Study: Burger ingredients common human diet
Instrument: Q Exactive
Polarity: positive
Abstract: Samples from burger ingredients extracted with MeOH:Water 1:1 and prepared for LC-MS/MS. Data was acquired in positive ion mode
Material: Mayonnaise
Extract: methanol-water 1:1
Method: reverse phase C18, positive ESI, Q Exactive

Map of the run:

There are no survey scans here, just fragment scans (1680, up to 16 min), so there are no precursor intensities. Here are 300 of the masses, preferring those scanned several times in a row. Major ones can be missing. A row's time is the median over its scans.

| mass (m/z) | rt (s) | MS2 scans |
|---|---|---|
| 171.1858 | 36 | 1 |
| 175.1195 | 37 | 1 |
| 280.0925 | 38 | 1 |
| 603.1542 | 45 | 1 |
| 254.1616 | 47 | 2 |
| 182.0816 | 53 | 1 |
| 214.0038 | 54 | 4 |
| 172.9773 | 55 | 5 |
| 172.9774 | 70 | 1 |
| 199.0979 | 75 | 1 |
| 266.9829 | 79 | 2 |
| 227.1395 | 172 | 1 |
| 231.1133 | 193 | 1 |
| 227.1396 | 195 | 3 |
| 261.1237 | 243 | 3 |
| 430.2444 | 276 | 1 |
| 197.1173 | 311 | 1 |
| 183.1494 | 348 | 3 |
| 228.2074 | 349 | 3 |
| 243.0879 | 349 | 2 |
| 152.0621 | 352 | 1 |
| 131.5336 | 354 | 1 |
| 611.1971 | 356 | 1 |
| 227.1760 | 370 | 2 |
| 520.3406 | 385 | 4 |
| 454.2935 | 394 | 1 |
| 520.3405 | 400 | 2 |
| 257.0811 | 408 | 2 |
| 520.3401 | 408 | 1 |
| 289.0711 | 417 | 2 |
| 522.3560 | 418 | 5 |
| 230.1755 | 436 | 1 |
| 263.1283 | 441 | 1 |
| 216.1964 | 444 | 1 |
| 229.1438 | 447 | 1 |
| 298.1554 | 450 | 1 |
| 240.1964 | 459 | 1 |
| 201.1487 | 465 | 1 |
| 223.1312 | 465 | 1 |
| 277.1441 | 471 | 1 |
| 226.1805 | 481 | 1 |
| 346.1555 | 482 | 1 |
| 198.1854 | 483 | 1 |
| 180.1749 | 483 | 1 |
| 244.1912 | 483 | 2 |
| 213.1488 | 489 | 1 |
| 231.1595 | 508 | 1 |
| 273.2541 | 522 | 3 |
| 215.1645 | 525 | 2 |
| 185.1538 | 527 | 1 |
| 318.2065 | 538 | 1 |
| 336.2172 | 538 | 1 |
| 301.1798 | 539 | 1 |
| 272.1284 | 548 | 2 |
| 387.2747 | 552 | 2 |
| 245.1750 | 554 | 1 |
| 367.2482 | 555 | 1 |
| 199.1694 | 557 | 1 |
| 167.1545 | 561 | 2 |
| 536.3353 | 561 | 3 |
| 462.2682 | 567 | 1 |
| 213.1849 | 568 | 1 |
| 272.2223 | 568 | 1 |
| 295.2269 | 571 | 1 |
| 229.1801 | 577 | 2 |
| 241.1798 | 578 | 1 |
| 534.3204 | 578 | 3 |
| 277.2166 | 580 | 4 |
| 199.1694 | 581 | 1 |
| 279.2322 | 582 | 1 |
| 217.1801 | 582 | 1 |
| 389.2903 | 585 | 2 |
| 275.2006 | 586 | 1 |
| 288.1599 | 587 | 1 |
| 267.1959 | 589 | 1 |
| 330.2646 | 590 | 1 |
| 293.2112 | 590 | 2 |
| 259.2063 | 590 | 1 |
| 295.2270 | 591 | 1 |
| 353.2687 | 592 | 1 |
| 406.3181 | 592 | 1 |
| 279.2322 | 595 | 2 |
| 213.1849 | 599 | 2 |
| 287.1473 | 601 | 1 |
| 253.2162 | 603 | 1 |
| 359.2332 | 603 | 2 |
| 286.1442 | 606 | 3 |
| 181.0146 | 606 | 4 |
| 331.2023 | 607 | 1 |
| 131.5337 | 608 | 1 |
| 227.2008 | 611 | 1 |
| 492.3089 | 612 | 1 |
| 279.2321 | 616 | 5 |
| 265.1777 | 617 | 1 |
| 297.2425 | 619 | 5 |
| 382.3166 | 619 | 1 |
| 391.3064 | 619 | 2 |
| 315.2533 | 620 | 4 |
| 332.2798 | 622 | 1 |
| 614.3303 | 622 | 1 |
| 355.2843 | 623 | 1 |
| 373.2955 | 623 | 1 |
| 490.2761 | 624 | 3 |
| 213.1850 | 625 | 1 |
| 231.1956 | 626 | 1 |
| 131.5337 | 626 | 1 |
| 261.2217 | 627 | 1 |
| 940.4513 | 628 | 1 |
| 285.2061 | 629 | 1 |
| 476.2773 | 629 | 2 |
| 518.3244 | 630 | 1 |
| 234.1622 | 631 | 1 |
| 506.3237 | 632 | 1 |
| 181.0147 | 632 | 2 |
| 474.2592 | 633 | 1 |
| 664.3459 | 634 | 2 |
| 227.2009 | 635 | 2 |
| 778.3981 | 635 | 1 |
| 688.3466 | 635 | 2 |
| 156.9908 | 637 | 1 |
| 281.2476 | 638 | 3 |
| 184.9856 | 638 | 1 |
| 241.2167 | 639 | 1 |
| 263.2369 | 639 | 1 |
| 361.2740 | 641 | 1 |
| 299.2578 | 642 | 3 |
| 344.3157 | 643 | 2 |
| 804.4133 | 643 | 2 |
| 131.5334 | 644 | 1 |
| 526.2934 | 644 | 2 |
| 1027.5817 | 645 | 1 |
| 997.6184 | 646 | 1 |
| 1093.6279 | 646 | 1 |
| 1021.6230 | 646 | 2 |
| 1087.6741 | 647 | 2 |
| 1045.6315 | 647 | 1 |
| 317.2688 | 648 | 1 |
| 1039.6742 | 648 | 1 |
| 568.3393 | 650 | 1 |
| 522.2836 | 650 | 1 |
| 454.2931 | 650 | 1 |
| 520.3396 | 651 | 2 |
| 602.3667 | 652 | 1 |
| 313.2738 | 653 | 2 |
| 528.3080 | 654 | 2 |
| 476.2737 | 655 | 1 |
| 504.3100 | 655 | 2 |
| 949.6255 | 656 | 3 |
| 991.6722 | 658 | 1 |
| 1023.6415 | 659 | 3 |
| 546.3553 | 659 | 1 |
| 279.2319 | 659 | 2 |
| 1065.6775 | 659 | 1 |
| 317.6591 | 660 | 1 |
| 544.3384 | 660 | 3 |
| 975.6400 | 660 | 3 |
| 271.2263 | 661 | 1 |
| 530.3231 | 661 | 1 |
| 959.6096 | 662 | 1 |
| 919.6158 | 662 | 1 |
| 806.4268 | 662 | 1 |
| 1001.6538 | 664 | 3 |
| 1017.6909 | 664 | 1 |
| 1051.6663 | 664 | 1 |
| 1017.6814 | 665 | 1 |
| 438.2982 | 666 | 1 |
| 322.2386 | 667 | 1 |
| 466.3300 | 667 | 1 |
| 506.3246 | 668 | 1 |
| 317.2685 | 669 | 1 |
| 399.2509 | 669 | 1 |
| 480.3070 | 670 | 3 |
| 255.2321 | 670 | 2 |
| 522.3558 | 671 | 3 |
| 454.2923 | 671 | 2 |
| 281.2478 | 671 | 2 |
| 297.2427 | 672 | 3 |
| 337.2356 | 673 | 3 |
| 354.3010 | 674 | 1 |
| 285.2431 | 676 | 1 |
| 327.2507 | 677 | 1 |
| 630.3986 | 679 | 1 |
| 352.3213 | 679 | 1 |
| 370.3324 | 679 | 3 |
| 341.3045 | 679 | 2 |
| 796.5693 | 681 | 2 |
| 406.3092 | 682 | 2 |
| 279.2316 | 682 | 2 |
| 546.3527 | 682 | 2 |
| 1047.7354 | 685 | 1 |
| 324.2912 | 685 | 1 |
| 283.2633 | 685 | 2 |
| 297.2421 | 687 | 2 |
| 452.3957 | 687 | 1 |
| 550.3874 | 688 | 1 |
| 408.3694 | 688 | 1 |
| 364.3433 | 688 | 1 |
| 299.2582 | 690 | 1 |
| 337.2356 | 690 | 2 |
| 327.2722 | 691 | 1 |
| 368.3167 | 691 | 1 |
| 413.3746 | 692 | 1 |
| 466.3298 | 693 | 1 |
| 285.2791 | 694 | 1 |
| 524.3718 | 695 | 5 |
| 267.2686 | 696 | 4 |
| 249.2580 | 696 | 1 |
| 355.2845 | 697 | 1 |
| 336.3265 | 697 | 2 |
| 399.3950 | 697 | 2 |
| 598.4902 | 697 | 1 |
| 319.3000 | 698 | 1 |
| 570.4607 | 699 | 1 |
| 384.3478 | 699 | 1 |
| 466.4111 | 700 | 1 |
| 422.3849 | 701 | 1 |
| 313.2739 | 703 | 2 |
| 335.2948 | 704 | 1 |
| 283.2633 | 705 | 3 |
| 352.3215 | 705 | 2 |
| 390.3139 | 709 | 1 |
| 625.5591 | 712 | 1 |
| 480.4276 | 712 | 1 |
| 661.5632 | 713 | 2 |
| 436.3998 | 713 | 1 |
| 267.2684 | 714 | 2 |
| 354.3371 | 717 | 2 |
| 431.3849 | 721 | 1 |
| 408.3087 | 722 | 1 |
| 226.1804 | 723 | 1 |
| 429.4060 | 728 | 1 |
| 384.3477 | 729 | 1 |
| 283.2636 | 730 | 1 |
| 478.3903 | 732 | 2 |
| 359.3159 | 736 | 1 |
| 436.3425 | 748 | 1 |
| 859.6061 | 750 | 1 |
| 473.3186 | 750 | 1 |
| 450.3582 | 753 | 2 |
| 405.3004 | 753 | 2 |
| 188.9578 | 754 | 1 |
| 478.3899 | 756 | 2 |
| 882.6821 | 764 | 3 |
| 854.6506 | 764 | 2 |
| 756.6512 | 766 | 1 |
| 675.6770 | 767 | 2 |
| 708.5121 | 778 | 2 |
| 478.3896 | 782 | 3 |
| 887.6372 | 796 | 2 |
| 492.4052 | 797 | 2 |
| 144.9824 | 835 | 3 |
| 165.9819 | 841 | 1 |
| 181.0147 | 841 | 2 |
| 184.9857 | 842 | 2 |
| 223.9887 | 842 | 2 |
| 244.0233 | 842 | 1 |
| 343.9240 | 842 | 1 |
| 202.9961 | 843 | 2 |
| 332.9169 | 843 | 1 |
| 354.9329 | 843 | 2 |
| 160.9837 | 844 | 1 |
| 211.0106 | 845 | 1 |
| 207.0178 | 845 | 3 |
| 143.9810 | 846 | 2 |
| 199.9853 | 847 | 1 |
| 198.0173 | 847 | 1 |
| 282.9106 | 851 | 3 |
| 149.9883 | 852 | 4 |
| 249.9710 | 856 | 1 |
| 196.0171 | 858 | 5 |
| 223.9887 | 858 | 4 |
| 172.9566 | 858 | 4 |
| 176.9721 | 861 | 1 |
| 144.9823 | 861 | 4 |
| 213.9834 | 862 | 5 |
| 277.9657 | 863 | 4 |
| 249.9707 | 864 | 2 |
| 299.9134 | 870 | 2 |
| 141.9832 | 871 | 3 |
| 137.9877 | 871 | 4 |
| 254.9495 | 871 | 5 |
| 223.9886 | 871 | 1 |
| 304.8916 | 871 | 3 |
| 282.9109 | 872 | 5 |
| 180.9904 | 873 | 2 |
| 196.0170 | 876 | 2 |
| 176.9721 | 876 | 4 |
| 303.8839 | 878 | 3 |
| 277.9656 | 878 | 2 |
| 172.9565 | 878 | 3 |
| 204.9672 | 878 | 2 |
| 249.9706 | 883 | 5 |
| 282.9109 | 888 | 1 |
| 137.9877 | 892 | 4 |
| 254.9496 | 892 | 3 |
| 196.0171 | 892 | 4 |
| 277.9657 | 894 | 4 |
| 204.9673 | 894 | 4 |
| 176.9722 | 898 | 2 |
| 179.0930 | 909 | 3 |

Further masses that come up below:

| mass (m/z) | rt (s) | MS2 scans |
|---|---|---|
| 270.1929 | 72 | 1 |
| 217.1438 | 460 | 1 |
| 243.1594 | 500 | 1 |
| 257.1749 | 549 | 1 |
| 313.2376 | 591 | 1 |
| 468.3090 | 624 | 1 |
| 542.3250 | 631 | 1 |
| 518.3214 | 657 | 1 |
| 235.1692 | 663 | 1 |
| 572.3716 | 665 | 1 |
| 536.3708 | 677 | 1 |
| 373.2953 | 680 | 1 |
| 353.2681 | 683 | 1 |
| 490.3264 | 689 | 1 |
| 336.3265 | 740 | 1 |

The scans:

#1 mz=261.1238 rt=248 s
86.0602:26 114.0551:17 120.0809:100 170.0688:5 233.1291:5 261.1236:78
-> Formula C14H16N2O3, ion [M+H]+. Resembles cyclo(Phe-4-Hyp) (O=C1NC(Cc2ccccc2)C(=O)N2CC(O)CC12) but not peak for peak; possibly an isomer.
Assigned peaks: 114.0551: C5H8NO2+; 120.0809: C8H10N+; 233.1291: C13H17N2O2+ (CO lost); 261.1236: precursor

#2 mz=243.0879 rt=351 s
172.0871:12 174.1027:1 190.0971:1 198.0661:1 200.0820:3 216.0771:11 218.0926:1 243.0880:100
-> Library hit: lumichrome; C12H10N4O2; [M+H]+; Cc1cc2nc3[nH]c(=O)[nH]c(=O)c3nc2cc1C.
Assigned peaks: 172.0871: C10H10N3+ (C2HNO2 lost); 198.0661: C11H8N3O+ (CH3NO lost); 200.0820: C11H10N3O+ (HNCO lost); 216.0771: C11H10N3O2+ (HCN lost); 243.0880: precursor

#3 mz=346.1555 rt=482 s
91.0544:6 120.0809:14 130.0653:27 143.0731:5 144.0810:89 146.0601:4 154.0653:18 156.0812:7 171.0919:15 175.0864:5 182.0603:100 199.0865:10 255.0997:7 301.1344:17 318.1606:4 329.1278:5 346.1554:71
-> [M+H]+ of C21H19N3O2; a weak lead is O=C1NC(Cc2ccccc2)C(=O)N2Cc3[nH]c4ccccc4c3CC12 or something close to it.
Assigned peaks: 91.0544: C7H7+; 120.0809: C8H10N+; 130.0653: C9H8N+; 144.0810: C10H10N+; 146.0601: C9H8NO+; 154.0653: C11H8N+; 156.0812: C11H10N+; 171.0919: C11H11N2+; 175.0864: C10H11N2O+; 182.0603: C12H8NO+; 199.0865: C12H11N2O+; 301.1344: C20H17N2O+ (CH3NO lost); 318.1606: C20H20N3O+ (CO lost); 329.1278: C21H17N2O2+ (NH3 lost); 346.1554: precursor

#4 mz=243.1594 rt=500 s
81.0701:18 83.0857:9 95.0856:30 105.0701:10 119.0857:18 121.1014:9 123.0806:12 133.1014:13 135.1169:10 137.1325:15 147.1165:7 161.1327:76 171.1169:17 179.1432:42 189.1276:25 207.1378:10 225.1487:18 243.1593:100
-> A weak lead: FA 13:2;O2, C13H22O4, [M+H]+.
Assigned peaks: 81.0701: C6H9+; 83.0857: C6H11+; 95.0856: C7H11+; 105.0701: C8H9+; 119.0857: C9H11+; 121.1014: C9H13+; 123.0806: C8H11O+; 133.1014: C10H13+; 135.1169: C10H15+; 137.1325: C10H17+; 147.1165: C11H15+; 161.1327: C12H17+; 171.1169: C13H15+; 179.1432: C12H19O+ (CH2O2 + H2O lost); 189.1276: C13H17O+ (3 H2O lost); 207.1378: C13H19O2+ (2 H2O lost); 225.1487: C13H21O3+ (H2O lost); 243.1593: precursor

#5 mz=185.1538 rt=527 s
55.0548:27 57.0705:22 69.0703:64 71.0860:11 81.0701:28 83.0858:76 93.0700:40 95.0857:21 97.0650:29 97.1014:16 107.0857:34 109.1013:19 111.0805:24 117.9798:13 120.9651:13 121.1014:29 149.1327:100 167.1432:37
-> Likely delta-Undecalactone, CCCCCCC1CCCC(=O)O1 or a close isomer (C11H20O2, [M+H]+).
Candidates, with the chance of each: delta-Undecalactone, CCCCCCC1CCCC(=O)O1 as [M+H]+ 0.31; 11-hydroxyundecanoic acid, O=C(O)CCCCCCCCCCO as [M+H-H2O]+ 0.06; CCCCCCC1(C)CCC(=O)O1 as [M+H]+ 0.04; other 0.59
Assigned peaks: 55.0548: C4H7+; 57.0705: C4H9+; 69.0703: C5H9+; 71.0860: C5H11+; 81.0701: C6H9+; 83.0858: C6H11+; 93.0700: C7H9+; 95.0857: C7H11+ (C4H10O2 lost); 97.0650: C6H9O+ (C5H12O lost); 97.1014: C7H13+ (C4H8O2 lost); 107.0857: C8H11+; 109.1013: C8H13+ (C3H8O2 lost); 111.0805: C7H11O+ (C4H10O lost); 121.1014: C9H13+; 149.1327: C11H17+ (2 H2O lost); 167.1432: C11H19O+ (H2O lost)

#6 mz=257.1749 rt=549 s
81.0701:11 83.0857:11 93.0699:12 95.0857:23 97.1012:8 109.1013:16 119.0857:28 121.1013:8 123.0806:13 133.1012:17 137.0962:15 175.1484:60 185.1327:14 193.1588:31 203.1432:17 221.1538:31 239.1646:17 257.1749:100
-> A weak lead: FA 14:2;O2, C14H24O4, [M+H]+.
Assigned peaks: 81.0701: C6H9+; 83.0857: C6H11+; 93.0699: C7H9+; 95.0857: C7H11+; 97.1012: C7H13+; 109.1013: C8H13+; 119.0857: C9H11+; 121.1013: C9H13+; 123.0806: C8H11O+; 133.1012: C10H13+; 137.0962: C9H13O+; 175.1484: C13H19+; 185.1327: C14H17+; 193.1588: C13H21O+ (CH2O2 + H2O lost); 203.1432: C14H19O+ (3 H2O lost); 221.1538: C14H21O2+ (2 H2O lost); 239.1646: C14H23O3+ (H2O lost); 257.1749: precursor

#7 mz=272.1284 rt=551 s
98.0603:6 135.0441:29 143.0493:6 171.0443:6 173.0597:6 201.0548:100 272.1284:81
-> Tentative: Piperyline (C16H17NO3, [M+H]+), O=C(C=CC=Cc1ccc2c(c1)OCO2)N1CCCC1, or a close isomer.
Assigned peaks: 98.0603: C5H8NO+; 135.0441: C8H7O2+; 143.0493: C10H7O+; 171.0443: C11H7O2+; 173.0597: C11H9O2+ (C5H9NO lost); 201.0548: C12H9O3+ (C4H9N lost); 272.1284: precursor

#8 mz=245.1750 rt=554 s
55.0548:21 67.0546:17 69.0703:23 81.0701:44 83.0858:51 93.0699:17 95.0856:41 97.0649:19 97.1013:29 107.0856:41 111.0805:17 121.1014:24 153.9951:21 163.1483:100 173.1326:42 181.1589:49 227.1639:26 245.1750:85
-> C13H24O4, seen as [M+H]+. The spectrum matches Brassylic acid, O=C(O)CCCCCCCCCCCC(=O)O (MSI level 2). Branching and double-bond position are not determined by this spectrum.
Assigned peaks: 55.0548: C4H7+; 67.0546: C5H7+; 69.0703: C5H9+; 81.0701: C6H9+; 83.0858: C6H11+; 93.0699: C7H9+; 95.0856: C7H11+; 97.0649: C6H9O+; 97.1013: C7H13+; 107.0856: C8H11+; 111.0805: C7H11O+; 121.1014: C9H13+; 163.1483: C12H19+; 173.1326: C13H17+; 181.1589: C12H21O+ (CH2O2 + H2O lost); 227.1639: C13H23O3+ (H2O lost); 245.1750: precursor

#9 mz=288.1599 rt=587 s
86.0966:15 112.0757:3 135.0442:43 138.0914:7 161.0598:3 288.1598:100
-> [M+H]+, C17H21NO3, O=C(C=CCCc1ccc2c(c1)OCO2)N1CCCCC1, Piperanine [level 2].
Assigned peaks: 86.0966: C5H12N+ from *N1CCCCC1; 112.0757: C6H10NO+ from *C(=O)N1CCCCC1; 135.0442: C8H7O2+ methylenedioxybenzyl or methoxybenzoyl; 138.0914: C8H12NO+ from *C=CC(=O)N1CCCCC1; 161.0598: C10H9O2+; 288.1598: precursor

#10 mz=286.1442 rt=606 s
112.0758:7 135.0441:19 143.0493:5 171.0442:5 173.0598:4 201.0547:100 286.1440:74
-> Neutral formula C17H19NO3 ([M+H]+); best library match Piperine, SMILES O=C(C=CC=Cc1ccc2c(c1)OCO2)N1CCCCC1. No standard was run, so an isomer is possible.
Assigned peaks: 112.0758: C6H10NO+ from *C(=O)N1CCCCC1; 135.0441: C8H7O2+; 143.0493: C10H7O+; 171.0442: C11H7O2+; 173.0598: C11H9O2+ from *C=CC=Cc1ccc2c(c1)OCO2; 201.0547: C12H9O3+ from *C(=O)C=CC=Cc1ccc2c(c1)OCO2; 286.1440: precursor

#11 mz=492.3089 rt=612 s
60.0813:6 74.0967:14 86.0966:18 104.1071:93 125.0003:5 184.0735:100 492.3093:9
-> Lipid: LPC 16:2 (C24H46NO7P, [M+H]+). Double-bond position and branching are not determined.
Assigned peaks: 60.0813: C3H10N+; 74.0967: C4H12N+; 86.0966: C5H12N+; 104.1071: C5H14NO+; 125.0003: C2H6O4P+; 184.0735: C5H15NO4P+; 492.3093: precursor

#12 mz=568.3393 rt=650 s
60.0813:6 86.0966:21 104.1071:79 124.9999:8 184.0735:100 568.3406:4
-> lysophosphatidylcholine; LPC 22:6; C30H50NO7P; [M+H]+. Double-bond position and branching are not determined.
Assigned peaks: 60.0813: C3H10N+; 86.0966: C5H12N+; 104.1071: C5H14NO+; 124.9999: C2H6O4P+; 184.0735: C5H15NO4P+; 568.3406: precursor

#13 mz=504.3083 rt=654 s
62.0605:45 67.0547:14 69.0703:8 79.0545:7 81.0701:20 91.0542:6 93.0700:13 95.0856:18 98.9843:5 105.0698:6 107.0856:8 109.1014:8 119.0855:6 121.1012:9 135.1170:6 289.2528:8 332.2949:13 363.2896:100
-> [M+H]+ of LPE 20:3, C25H46NO7P (rule-based lipid annotation).
Assigned peaks: 62.0605: C2H8NO+; 67.0547: C5H7+; 69.0703: C5H9+; 79.0545: C6H7+; 81.0701: C6H9+; 91.0542: C7H7+; 93.0700: C7H9+; 95.0856: C7H11+; 98.9843: H4O4P+; 105.0698: C8H9+; 107.0856: C8H11+; 109.1014: C8H13+; 119.0855: C9H11+; 121.1012: C9H13+; 135.1170: C10H15+; 289.2528: C20H33O+; 332.2949: C22H38NO+; 363.2896: C23H39O3+

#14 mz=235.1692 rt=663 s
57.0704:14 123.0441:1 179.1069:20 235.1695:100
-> Likely 3,5-Ditert-butyl-4-hydroxybenzaldehyde, CC(C)(C)c1cc(C=O)cc(C(C)(C)C)c1O (C15H22O2, [M+H]+).
Candidates for C15H22O2 [M+H]+, with the chance of each: 3,5-Ditert-butyl-4-hydroxybenzaldehyde, CC(C)(C)c1cc(C=O)cc(C(C)(C)C)c1O 0.88; 3,5-Di-tert-butylsalicylaldehyde, CC(C)(C)c1cc(C=O)c(O)c(C(C)(C)C)c1 0.06; other 0.06
Assigned peaks: 57.0704: C4H9+ from *C(C)(C)C; 123.0441: C7H7O2+; 179.1069: C11H15O2+ from *c1cc(C=O)cc(C(C)(C)C)c1O; 235.1695: precursor

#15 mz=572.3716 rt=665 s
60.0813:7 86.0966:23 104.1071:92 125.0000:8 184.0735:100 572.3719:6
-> Level 3: LPC 22:4 | C30H54NO7P | [M+H]+.
Assigned peaks: 60.0813: C3H10N+; 86.0966: C5H12N+; 104.1071: C5H14NO+; 125.0000: C2H6O4P+; 184.0735: C5H15NO4P+; 572.3719: precursor

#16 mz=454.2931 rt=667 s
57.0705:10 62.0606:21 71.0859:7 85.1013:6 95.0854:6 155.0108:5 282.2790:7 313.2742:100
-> Level 3: LPE 16:0 | C21H44NO7P | [M+H]+.
Assigned peaks: 57.0705: C4H9+; 62.0606: C2H8NO+; 71.0859: C5H11+; 85.1013: C6H13+; 95.0854: C7H11+; 155.0108: C3H8O5P+; 282.2790: C18H36NO+; 313.2742: C19H37O3+

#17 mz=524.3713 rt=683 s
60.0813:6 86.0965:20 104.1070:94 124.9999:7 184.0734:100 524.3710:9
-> Fragments are those of a lysophosphatidylcholine. Mass fits LPC 18:0, C26H54NO7P, as [M+H]+.
Assigned peaks: 60.0813: C3H10N+; 86.0965: C5H12N+; 104.1070: C5H14NO+; 124.9999: C2H6O4P+; 184.0734: C5H15NO4P+; 524.3710: precursor

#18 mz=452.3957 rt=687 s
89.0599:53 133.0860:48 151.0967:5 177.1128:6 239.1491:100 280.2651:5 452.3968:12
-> Likely CCCCCCCCCCCCCCOCCOCCOCCOCCOCCO or a close isomer (C24H50O6, [M+NH4]+).
Assigned peaks: 151.0967: C6H15O4+; 239.1491: C10H23O6+; 452.3968: precursor

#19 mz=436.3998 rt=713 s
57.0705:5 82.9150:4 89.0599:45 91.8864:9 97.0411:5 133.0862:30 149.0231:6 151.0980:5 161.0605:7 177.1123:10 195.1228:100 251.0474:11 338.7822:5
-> [M+NH4]+ of C24H50O5; a weak lead is 2-[2-[2-(2-hexadecoxyethoxy)ethoxy]ethoxy]ethanol, CCCCCCCCCCCCCCCCOCCOCCOCCOCCO or something close to it. Class: Organooxygen compounds.
Assigned peaks: 57.0705: C4H9+; 195.1228: C8H19O5+

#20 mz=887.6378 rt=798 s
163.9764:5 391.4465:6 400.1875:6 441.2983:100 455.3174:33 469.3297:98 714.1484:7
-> [2M+Na]+ of C27H44O4; a weak lead is 2-O-(8-methylnonyl) 1-O-nonyl benzene-1,2-dicarboxylate, CCCCCCCCCOC(=O)c1ccccc1C(=O)OCCCCCCCC(C)C or something close to it. Another ion of the same compound would help confirm this.
Assigned peaks: 441.2983: C26H42NaO4+; 455.3174: C29H43O4+; 469.3297: C28H46NaO4+

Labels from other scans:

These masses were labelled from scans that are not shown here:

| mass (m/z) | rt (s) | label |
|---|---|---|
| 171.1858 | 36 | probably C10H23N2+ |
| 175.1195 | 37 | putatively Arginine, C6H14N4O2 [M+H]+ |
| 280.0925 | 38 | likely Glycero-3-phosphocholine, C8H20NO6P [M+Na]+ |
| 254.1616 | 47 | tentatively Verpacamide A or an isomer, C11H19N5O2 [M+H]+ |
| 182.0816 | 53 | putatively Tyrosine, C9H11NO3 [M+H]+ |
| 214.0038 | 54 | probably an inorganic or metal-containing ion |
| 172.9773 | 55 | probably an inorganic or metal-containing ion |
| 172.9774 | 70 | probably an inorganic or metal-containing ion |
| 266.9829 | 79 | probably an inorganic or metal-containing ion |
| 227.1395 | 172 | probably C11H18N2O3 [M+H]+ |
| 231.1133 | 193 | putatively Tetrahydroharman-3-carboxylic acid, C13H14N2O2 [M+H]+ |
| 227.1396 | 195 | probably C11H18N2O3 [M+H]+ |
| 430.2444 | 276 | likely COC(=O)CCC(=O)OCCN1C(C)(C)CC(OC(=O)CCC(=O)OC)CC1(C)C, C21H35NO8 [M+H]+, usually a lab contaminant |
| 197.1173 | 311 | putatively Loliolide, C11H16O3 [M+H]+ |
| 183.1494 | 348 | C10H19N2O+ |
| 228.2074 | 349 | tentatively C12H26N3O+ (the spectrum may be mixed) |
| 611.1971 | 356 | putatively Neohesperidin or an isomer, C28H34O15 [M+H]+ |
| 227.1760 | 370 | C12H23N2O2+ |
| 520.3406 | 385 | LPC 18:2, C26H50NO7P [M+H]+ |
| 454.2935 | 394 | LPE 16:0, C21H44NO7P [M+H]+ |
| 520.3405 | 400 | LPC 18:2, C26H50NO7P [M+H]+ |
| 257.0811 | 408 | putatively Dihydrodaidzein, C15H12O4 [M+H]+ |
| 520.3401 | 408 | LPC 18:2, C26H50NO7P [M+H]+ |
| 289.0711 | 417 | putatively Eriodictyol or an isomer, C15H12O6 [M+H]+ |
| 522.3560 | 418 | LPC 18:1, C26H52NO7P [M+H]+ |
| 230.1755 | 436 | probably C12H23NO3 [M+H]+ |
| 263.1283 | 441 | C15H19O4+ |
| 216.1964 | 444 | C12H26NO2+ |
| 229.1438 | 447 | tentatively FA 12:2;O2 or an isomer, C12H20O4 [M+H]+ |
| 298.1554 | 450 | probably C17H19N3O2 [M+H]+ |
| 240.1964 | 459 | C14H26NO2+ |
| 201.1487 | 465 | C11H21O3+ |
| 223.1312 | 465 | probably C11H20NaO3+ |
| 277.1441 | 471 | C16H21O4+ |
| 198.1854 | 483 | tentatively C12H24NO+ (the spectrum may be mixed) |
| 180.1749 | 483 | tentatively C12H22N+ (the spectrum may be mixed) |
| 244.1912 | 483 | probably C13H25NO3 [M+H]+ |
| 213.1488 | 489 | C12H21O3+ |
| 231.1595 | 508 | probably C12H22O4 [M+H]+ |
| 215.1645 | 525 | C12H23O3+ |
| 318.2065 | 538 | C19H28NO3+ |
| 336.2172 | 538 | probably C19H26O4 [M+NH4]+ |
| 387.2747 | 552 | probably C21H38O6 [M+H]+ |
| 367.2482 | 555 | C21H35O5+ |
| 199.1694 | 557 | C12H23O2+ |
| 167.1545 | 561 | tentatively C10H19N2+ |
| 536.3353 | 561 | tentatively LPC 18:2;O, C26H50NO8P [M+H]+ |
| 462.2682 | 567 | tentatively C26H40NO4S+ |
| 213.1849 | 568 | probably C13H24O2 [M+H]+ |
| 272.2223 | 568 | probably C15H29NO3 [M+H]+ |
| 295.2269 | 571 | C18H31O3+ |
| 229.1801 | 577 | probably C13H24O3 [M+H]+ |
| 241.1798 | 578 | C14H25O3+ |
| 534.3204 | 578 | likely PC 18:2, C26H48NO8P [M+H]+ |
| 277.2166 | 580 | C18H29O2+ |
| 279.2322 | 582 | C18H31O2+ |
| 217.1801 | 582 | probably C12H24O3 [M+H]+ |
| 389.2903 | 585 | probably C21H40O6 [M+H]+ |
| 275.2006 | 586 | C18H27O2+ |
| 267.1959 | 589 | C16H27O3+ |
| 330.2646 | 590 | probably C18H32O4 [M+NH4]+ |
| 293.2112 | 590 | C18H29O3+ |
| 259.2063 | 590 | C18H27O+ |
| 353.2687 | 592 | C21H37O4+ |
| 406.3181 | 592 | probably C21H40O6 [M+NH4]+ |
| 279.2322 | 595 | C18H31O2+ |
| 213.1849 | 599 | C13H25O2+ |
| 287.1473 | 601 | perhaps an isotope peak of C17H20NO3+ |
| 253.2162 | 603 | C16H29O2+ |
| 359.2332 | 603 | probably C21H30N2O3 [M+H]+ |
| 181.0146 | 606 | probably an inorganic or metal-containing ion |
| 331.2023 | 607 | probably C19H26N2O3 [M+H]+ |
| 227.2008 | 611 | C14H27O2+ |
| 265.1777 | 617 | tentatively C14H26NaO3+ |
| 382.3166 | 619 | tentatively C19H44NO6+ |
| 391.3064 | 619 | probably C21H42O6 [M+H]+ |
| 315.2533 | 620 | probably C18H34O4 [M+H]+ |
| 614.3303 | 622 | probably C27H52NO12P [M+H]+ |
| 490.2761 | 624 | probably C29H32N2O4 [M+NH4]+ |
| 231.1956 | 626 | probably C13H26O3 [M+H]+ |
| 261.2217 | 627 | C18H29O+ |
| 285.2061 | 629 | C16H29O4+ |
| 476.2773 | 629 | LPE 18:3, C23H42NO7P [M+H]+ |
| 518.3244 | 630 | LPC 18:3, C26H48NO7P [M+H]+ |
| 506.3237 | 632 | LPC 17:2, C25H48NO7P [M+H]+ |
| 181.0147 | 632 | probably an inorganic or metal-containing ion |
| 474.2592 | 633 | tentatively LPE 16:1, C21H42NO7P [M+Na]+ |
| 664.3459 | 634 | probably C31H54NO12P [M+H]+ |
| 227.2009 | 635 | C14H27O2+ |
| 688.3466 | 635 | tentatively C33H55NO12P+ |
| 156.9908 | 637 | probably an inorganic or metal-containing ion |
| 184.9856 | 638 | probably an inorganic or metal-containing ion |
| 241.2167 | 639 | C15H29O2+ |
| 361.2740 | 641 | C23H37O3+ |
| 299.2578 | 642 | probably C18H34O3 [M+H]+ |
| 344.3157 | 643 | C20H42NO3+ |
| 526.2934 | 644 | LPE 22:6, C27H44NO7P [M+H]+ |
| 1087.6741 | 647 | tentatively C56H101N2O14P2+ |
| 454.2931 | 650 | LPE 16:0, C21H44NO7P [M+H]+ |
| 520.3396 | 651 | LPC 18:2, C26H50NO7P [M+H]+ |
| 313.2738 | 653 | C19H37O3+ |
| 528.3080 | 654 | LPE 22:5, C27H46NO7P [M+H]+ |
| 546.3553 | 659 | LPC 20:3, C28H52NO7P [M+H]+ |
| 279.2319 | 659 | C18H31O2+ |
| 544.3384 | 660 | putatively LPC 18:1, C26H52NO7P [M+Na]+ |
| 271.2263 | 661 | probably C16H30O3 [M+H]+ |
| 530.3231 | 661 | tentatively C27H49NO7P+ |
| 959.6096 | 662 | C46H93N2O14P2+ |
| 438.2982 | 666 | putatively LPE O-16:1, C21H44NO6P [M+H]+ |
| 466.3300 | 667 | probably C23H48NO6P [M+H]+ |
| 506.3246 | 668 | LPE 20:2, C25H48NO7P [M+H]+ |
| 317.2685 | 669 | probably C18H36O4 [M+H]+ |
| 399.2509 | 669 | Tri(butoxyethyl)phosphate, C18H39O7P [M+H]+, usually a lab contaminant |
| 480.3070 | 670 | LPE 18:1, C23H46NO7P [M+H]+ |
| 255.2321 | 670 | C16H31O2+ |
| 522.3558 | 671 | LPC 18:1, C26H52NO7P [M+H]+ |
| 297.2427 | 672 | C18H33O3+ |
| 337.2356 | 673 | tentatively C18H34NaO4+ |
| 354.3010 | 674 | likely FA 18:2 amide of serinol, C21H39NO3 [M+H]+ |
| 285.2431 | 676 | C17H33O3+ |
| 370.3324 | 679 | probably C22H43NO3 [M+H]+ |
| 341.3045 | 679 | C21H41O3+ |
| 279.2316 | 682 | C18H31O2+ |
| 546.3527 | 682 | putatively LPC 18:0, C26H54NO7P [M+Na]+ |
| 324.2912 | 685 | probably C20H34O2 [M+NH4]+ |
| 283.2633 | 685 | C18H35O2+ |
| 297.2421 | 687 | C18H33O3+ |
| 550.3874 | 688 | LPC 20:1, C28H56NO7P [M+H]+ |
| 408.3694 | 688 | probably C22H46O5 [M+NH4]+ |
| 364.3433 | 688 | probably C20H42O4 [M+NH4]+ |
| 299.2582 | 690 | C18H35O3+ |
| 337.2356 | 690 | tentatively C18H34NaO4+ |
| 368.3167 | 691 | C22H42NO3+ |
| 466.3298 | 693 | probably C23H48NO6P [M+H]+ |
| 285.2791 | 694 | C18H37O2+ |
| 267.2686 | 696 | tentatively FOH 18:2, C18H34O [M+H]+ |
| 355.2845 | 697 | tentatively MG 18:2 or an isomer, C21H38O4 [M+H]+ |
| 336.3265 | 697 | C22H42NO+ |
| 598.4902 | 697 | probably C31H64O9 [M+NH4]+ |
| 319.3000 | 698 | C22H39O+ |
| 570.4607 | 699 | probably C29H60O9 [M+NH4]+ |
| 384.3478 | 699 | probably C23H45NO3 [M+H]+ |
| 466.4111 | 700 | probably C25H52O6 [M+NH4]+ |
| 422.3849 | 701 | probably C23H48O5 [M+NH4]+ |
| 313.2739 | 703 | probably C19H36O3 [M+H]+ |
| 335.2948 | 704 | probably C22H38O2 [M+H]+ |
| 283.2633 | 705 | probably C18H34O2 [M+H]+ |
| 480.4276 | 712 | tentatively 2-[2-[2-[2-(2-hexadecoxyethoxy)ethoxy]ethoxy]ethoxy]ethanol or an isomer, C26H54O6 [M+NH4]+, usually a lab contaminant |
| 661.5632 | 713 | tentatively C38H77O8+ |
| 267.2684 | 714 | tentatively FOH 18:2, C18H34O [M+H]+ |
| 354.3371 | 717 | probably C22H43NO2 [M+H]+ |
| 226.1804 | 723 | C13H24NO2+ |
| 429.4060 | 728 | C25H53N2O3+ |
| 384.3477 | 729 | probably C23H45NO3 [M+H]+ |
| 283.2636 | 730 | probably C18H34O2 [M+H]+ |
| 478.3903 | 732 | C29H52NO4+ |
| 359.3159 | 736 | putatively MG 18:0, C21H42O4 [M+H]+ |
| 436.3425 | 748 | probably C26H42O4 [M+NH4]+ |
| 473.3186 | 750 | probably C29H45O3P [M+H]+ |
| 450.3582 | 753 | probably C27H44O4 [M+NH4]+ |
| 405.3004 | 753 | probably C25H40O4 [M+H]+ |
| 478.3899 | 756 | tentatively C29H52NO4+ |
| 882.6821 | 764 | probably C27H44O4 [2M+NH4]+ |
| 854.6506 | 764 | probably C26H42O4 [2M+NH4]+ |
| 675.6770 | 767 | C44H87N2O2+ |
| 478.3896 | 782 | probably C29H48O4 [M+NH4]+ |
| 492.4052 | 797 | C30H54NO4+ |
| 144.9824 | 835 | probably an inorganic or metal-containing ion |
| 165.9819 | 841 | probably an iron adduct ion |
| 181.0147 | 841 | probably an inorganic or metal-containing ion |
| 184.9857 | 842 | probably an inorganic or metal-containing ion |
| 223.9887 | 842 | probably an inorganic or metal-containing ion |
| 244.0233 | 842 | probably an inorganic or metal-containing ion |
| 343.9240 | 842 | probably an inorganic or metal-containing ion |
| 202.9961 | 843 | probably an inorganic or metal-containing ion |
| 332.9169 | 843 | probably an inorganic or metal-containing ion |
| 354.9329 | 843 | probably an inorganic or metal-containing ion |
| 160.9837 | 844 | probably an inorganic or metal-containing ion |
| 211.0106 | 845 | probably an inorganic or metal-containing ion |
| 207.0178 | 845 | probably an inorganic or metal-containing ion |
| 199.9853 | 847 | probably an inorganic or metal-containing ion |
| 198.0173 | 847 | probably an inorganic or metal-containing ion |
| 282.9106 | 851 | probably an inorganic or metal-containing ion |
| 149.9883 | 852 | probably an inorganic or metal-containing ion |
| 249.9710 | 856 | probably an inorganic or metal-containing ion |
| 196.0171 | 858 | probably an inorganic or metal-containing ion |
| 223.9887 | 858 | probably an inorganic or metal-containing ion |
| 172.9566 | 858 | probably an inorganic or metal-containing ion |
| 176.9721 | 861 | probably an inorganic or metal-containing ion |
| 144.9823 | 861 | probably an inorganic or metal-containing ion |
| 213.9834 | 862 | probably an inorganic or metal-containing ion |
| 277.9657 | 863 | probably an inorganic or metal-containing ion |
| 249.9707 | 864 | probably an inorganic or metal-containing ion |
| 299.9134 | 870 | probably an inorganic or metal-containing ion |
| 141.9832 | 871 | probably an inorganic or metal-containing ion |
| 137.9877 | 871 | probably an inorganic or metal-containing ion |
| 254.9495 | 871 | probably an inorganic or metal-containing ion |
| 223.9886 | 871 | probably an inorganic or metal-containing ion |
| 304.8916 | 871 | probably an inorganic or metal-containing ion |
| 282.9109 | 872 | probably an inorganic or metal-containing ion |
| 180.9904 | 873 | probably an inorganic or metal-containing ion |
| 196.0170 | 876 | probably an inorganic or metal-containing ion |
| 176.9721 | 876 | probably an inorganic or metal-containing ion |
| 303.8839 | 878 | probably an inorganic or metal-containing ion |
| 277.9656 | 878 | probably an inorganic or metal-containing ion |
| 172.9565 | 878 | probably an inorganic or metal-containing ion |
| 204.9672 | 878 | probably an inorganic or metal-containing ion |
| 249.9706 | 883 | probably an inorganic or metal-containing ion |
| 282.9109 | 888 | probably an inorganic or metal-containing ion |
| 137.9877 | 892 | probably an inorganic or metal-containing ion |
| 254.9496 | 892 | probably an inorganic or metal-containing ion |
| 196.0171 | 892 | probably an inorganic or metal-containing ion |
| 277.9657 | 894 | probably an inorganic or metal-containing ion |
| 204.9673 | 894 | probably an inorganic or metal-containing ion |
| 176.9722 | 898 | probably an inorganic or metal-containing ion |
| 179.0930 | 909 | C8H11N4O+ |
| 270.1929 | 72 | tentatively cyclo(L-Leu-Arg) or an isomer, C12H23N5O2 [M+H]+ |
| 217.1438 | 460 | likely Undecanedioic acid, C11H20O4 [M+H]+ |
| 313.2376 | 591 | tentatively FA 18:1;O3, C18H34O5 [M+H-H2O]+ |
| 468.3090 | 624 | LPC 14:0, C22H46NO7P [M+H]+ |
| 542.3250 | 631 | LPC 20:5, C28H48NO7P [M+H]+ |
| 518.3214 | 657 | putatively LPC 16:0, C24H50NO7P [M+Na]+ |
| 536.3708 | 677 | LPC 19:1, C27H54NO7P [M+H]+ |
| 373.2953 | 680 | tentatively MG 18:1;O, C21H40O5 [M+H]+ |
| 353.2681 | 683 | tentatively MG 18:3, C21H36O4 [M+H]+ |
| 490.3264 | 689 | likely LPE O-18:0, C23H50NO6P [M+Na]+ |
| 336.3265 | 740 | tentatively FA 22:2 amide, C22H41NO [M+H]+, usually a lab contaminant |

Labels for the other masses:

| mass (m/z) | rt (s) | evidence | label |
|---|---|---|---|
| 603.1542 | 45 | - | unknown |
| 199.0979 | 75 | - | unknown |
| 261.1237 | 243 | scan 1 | tentatively cyclo(Phe-4-Hyp) or an isomer, C14H16N2O3 [M+H]+ |
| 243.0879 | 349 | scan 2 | putatively lumichrome, C12H10N4O2 [M+H]+ |
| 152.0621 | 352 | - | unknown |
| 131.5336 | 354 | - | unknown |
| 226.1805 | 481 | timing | probably [M+H-H2O]+ of the molecule that gives 244.1912 (C13H25NO3) |
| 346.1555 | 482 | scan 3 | tentatively O=C1NC(Cc2ccccc2)C(=O)N2Cc3[nH]c4ccccc4c3CC12 or an isomer, C21H19N3O2 [M+H]+ |
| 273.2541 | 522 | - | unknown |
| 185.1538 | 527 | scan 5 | likely delta-Undecalactone or an isomer, C11H20O2 [M+H]+ |
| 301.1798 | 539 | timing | probably [M+H-H2O]+ of the molecule that gives 336.2172 (C19H26O4) |
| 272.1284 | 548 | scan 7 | tentatively Piperyline or an isomer, C16H17NO3 [M+H]+ |
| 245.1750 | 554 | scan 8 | putatively Brassylic acid or an isomer, C13H24O4 [M+H]+, usually a lab contaminant |
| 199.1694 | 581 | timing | probably [M+H-H2O]+ of the molecule that gives 217.1801 (C12H24O3) |
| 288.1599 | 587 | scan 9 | putatively Piperanine, C17H21NO3 [M+H]+ |
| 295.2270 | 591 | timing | probably [M+H-2H2O]+ of the molecule that gives 313.2376 (tentatively FA 18:1;O3) |
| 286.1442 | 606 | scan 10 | putatively Piperine, C17H19NO3 [M+H]+ |
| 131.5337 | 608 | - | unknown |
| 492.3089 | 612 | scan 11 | LPC 16:2, C24H46NO7P [M+H]+ |
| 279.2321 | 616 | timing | probably [M+H-2H2O]+ of the molecule that gives 315.2533 (C18H34O4) |
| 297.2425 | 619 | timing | probably [M+H-H2O]+ of the molecule that gives 315.2533 (C18H34O4) |
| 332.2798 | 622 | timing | probably [M+NH4]+ of the molecule that gives 315.2533 (C18H34O4) |
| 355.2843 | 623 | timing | probably [M+H-2H2O]+ of the molecule that gives 391.3064 (C21H42O6) |
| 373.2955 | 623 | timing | probably [M+H-H2O]+ of the molecule that gives 391.3064 (C21H42O6) |
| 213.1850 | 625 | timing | probably [M+H-H2O]+ of the molecule that gives 231.1956 (C13H26O3) |
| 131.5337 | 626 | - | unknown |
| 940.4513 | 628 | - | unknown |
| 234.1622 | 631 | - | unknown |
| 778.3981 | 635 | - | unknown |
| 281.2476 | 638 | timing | probably [M+H-H2O]+ of the molecule that gives 299.2578 (C18H34O3) |
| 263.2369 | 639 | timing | probably [M+H-2H2O]+ of the molecule that gives 299.2578 (C18H34O3) |
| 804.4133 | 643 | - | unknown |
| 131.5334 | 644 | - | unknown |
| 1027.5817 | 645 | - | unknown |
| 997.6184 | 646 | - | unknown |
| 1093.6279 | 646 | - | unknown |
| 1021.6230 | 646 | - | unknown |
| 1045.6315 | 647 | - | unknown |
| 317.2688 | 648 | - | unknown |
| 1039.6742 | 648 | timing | probably [2M+H]+ of the molecule that gives 520.3396 (LPC 18:2) |
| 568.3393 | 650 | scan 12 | LPC 22:6, C30H50NO7P [M+H]+ |
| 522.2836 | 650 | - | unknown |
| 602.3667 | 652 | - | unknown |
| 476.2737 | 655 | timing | probably [M+Na]+ of the molecule that gives 454.2931 (LPE 16:0) |
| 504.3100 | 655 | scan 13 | LPE 20:3, C25H46NO7P [M+H]+ |
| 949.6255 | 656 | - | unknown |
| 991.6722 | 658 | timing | probably [2M+H]+ of the molecule that gives 518.3214 (putatively LPC 16:0) |
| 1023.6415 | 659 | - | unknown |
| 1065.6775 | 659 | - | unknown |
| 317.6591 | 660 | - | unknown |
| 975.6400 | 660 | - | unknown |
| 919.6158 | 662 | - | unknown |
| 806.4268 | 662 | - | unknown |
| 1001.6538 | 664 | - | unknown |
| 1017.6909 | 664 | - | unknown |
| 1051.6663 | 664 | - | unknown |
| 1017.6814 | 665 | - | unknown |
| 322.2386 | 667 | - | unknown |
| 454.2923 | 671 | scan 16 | LPE 16:0, C21H44NO7P [M+H]+ |
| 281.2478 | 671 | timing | probably [M+H-2H2O]+ of the molecule that gives 317.2685 (C18H36O4) |
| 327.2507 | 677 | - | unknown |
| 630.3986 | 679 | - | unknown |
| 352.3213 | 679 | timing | probably [M+H-H2O]+ of the molecule that gives 370.3324 (C22H43NO3) |
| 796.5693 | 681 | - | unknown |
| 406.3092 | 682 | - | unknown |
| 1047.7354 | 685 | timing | probably [2M+H]+ of the molecule that gives 546.3527 (putatively LPC 18:0) |
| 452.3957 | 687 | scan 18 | likely CCCCCCCCCCCCCCOCCOCCOCCOCCOCCO or an isomer, C24H50O6 [M+NH4]+, usually a lab contaminant |
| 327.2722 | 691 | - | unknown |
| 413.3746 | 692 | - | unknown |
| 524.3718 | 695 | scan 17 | LPC 18:0, C26H54NO7P [M+H]+ |
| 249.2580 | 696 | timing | probably [M+H-H2O]+ of the molecule that gives 267.2686 (tentatively FOH 18:2) |
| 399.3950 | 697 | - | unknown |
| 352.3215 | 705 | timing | probably [M+NH4]+ of the molecule that gives 335.2948 (C22H38O2) |
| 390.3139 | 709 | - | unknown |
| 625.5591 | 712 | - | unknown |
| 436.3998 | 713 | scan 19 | tentatively 2-[2-[2-(2-hexadecoxyethoxy)ethoxy]ethoxy]ethanol or an isomer, C24H50O5 [M+NH4]+, usually a lab contaminant |
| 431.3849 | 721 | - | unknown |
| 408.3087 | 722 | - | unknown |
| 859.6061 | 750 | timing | probably [2M+Na]+ of the molecule that gives 436.3425 (C26H42O4) |
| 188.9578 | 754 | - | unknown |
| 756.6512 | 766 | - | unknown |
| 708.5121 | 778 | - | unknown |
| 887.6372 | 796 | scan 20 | tentatively 2-O-(8-methylnonyl) 1-O-nonyl benzene-1,2-dicarboxylate or an isomer, C27H44O4 [2M+Na]+, usually a lab contaminant |
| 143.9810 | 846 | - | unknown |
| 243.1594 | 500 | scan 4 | tentatively FA 13:2;O2, C13H22O4 [M+H]+ |
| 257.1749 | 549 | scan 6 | tentatively FA 14:2;O2, C14H24O4 [M+H]+ |
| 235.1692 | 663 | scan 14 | likely 3,5-Ditert-butyl-4-hydroxybenzaldehyde, C15H22O2 [M+H]+, usually a lab contaminant |
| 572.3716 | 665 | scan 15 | LPC 22:4, C30H54NO7P [M+H]+ |

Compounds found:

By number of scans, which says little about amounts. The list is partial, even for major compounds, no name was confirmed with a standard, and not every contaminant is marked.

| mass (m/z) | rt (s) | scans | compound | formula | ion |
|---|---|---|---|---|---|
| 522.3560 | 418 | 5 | LPC 18:1 | C26H52NO7P | [M+H]+ |
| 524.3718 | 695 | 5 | LPC 18:0 | C26H54NO7P | [M+H]+ |
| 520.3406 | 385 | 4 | LPC 18:2 | C26H50NO7P | [M+H]+ |
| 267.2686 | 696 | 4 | tentatively FOH 18:2 | C18H34O | [M+H]+ |
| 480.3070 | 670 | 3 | LPE 18:1 | C23H46NO7P | [M+H]+ |
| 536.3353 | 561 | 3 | tentatively LPC 18:2;O | C26H50NO8P | [M+H]+ |
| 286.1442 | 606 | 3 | putatively Piperine | C17H19NO3 | [M+H]+ |
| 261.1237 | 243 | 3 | tentatively cyclo(Phe-4-Hyp) or an isomer | C14H16N2O3 | [M+H]+ |
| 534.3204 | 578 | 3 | likely PC 18:2 | C26H48NO8P | [M+H]+ |
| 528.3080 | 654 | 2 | LPE 22:5 | C27H46NO7P | [M+H]+ |
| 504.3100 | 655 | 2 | LPE 20:3 | C25H46NO7P | [M+H]+ |
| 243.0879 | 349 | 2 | putatively lumichrome | C12H10N4O2 | [M+H]+ |
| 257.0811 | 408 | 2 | putatively Dihydrodaidzein | C15H12O4 | [M+H]+ |
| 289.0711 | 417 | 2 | putatively Eriodictyol or an isomer | C15H12O6 | [M+H]+ |
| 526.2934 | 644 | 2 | LPE 22:6 | C27H44NO7P | [M+H]+ |
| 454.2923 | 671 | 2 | LPE 16:0 | C21H44NO7P | [M+H]+ |
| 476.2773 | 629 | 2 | LPE 18:3 | C23H42NO7P | [M+H]+ |
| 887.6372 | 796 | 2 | tentatively 2-O-(8-methylnonyl) 1-O-nonyl benzene-1,2-dicarboxylate or an isomer, usually a lab contaminant | C27H44O4 | [2M+Na]+ |
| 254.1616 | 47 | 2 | tentatively Verpacamide A or an isomer | C11H19N5O2 | [M+H]+ |
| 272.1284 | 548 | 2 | tentatively Piperyline or an isomer | C16H17NO3 | [M+H]+ |
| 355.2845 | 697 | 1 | tentatively MG 18:2 or an isomer | C21H38O4 | [M+H]+ |
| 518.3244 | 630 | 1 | LPC 18:3 | C26H48NO7P | [M+H]+ |
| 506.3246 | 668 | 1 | LPE 20:2 | C25H48NO7P | [M+H]+ |
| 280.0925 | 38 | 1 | likely Glycero-3-phosphocholine | C8H20NO6P | [M+Na]+ |
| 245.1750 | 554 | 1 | putatively Brassylic acid or an isomer, usually a lab contaminant | C13H24O4 | [M+H]+ |
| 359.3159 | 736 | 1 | putatively MG 18:0 | C21H42O4 | [M+H]+ |
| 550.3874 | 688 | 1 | LPC 20:1 | C28H56NO7P | [M+H]+ |
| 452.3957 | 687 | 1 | likely CCCCCCCCCCCCCCOCCOCCOCCOCCOCCO or an isomer, usually a lab contaminant | C24H50O6 | [M+NH4]+ |
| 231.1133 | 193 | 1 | putatively Tetrahydroharman-3-carboxylic acid | C13H14N2O2 | [M+H]+ |
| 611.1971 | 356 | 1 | putatively Neohesperidin or an isomer | C28H34O15 | [M+H]+ |
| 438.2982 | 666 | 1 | putatively LPE O-16:1 | C21H44NO6P | [M+H]+ |
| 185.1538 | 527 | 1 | likely delta-Undecalactone or an isomer | C11H20O2 | [M+H]+ |
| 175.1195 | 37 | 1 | putatively Arginine | C6H14N4O2 | [M+H]+ |
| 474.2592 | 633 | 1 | tentatively LPE 16:1 | C21H42NO7P | [M+Na]+ |
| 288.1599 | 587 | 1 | putatively Piperanine | C17H21NO3 | [M+H]+ |
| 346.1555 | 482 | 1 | tentatively O=C1NC(Cc2ccccc2)C(=O)N2Cc3[nH]c4ccccc4c3CC12 or an isomer | C21H19N3O2 | [M+H]+ |
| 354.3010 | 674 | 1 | likely FA 18:2 amide of serinol | C21H39NO3 | [M+H]+ |
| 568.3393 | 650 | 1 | LPC 22:6 | C30H50NO7P | [M+H]+ |
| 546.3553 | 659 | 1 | LPC 20:3 | C28H52NO7P | [M+H]+ |
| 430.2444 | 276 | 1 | likely COC(=O)CCC(=O)OCCN1C(C)(C)CC(OC(=O)CCC(=O)OC)CC1(C)C, usually a lab contaminant | C21H35NO8 | [M+H]+ |
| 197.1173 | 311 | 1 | putatively Loliolide | C11H16O3 | [M+H]+ |
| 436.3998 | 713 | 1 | tentatively 2-[2-[2-(2-hexadecoxyethoxy)ethoxy]ethoxy]ethanol or an isomer, usually a lab contaminant | C24H50O5 | [M+NH4]+ |
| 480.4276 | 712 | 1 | tentatively 2-[2-[2-[2-(2-hexadecoxyethoxy)ethoxy]ethoxy]ethoxy]ethanol or an isomer, usually a lab contaminant | C26H54O6 | [M+NH4]+ |
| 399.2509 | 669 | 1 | Tri(butoxyethyl)phosphate, usually a lab contaminant | C18H39O7P | [M+H]+ |
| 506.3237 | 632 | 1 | LPC 17:2 | C25H48NO7P | [M+H]+ |
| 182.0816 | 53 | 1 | putatively Tyrosine | C9H11NO3 | [M+H]+ |
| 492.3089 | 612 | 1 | LPC 16:2 | C24H46NO7P | [M+H]+ |
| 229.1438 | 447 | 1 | tentatively FA 12:2;O2 or an isomer | C12H20O4 | [M+H]+ |
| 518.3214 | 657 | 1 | putatively LPC 16:0 | C24H50NO7P | [M+Na]+ |
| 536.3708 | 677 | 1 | LPC 19:1 | C27H54NO7P | [M+H]+ |
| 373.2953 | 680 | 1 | tentatively MG 18:1;O | C21H40O5 | [M+H]+ |
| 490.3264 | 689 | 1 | likely LPE O-18:0 | C23H50NO6P | [M+Na]+ |
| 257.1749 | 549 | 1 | tentatively FA 14:2;O2 | C14H24O4 | [M+H]+ |
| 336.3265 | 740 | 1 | tentatively FA 22:2 amide, usually a lab contaminant | C22H41NO | [M+H]+ |
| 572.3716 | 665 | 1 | LPC 22:4 | C30H54NO7P | [M+H]+ |
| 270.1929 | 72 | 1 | tentatively cyclo(L-Leu-Arg) or an isomer | C12H23N5O2 | [M+H]+ |
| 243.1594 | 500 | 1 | tentatively FA 13:2;O2 | C13H22O4 | [M+H]+ |
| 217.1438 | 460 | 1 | likely Undecanedioic acid | C11H20O4 | [M+H]+ |
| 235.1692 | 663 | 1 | likely 3,5-Ditert-butyl-4-hydroxybenzaldehyde, usually a lab contaminant | C15H22O2 | [M+H]+ |
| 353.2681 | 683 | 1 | tentatively MG 18:3 | C21H36O4 | [M+H]+ |
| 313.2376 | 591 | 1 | tentatively FA 18:1;O3 | C18H34O5 | [M+H-H2O]+ |
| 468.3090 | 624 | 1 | LPC 14:0 | C22H46NO7P | [M+H]+ |
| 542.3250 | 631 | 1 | LPC 20:5 | C28H48NO7P | [M+H]+ |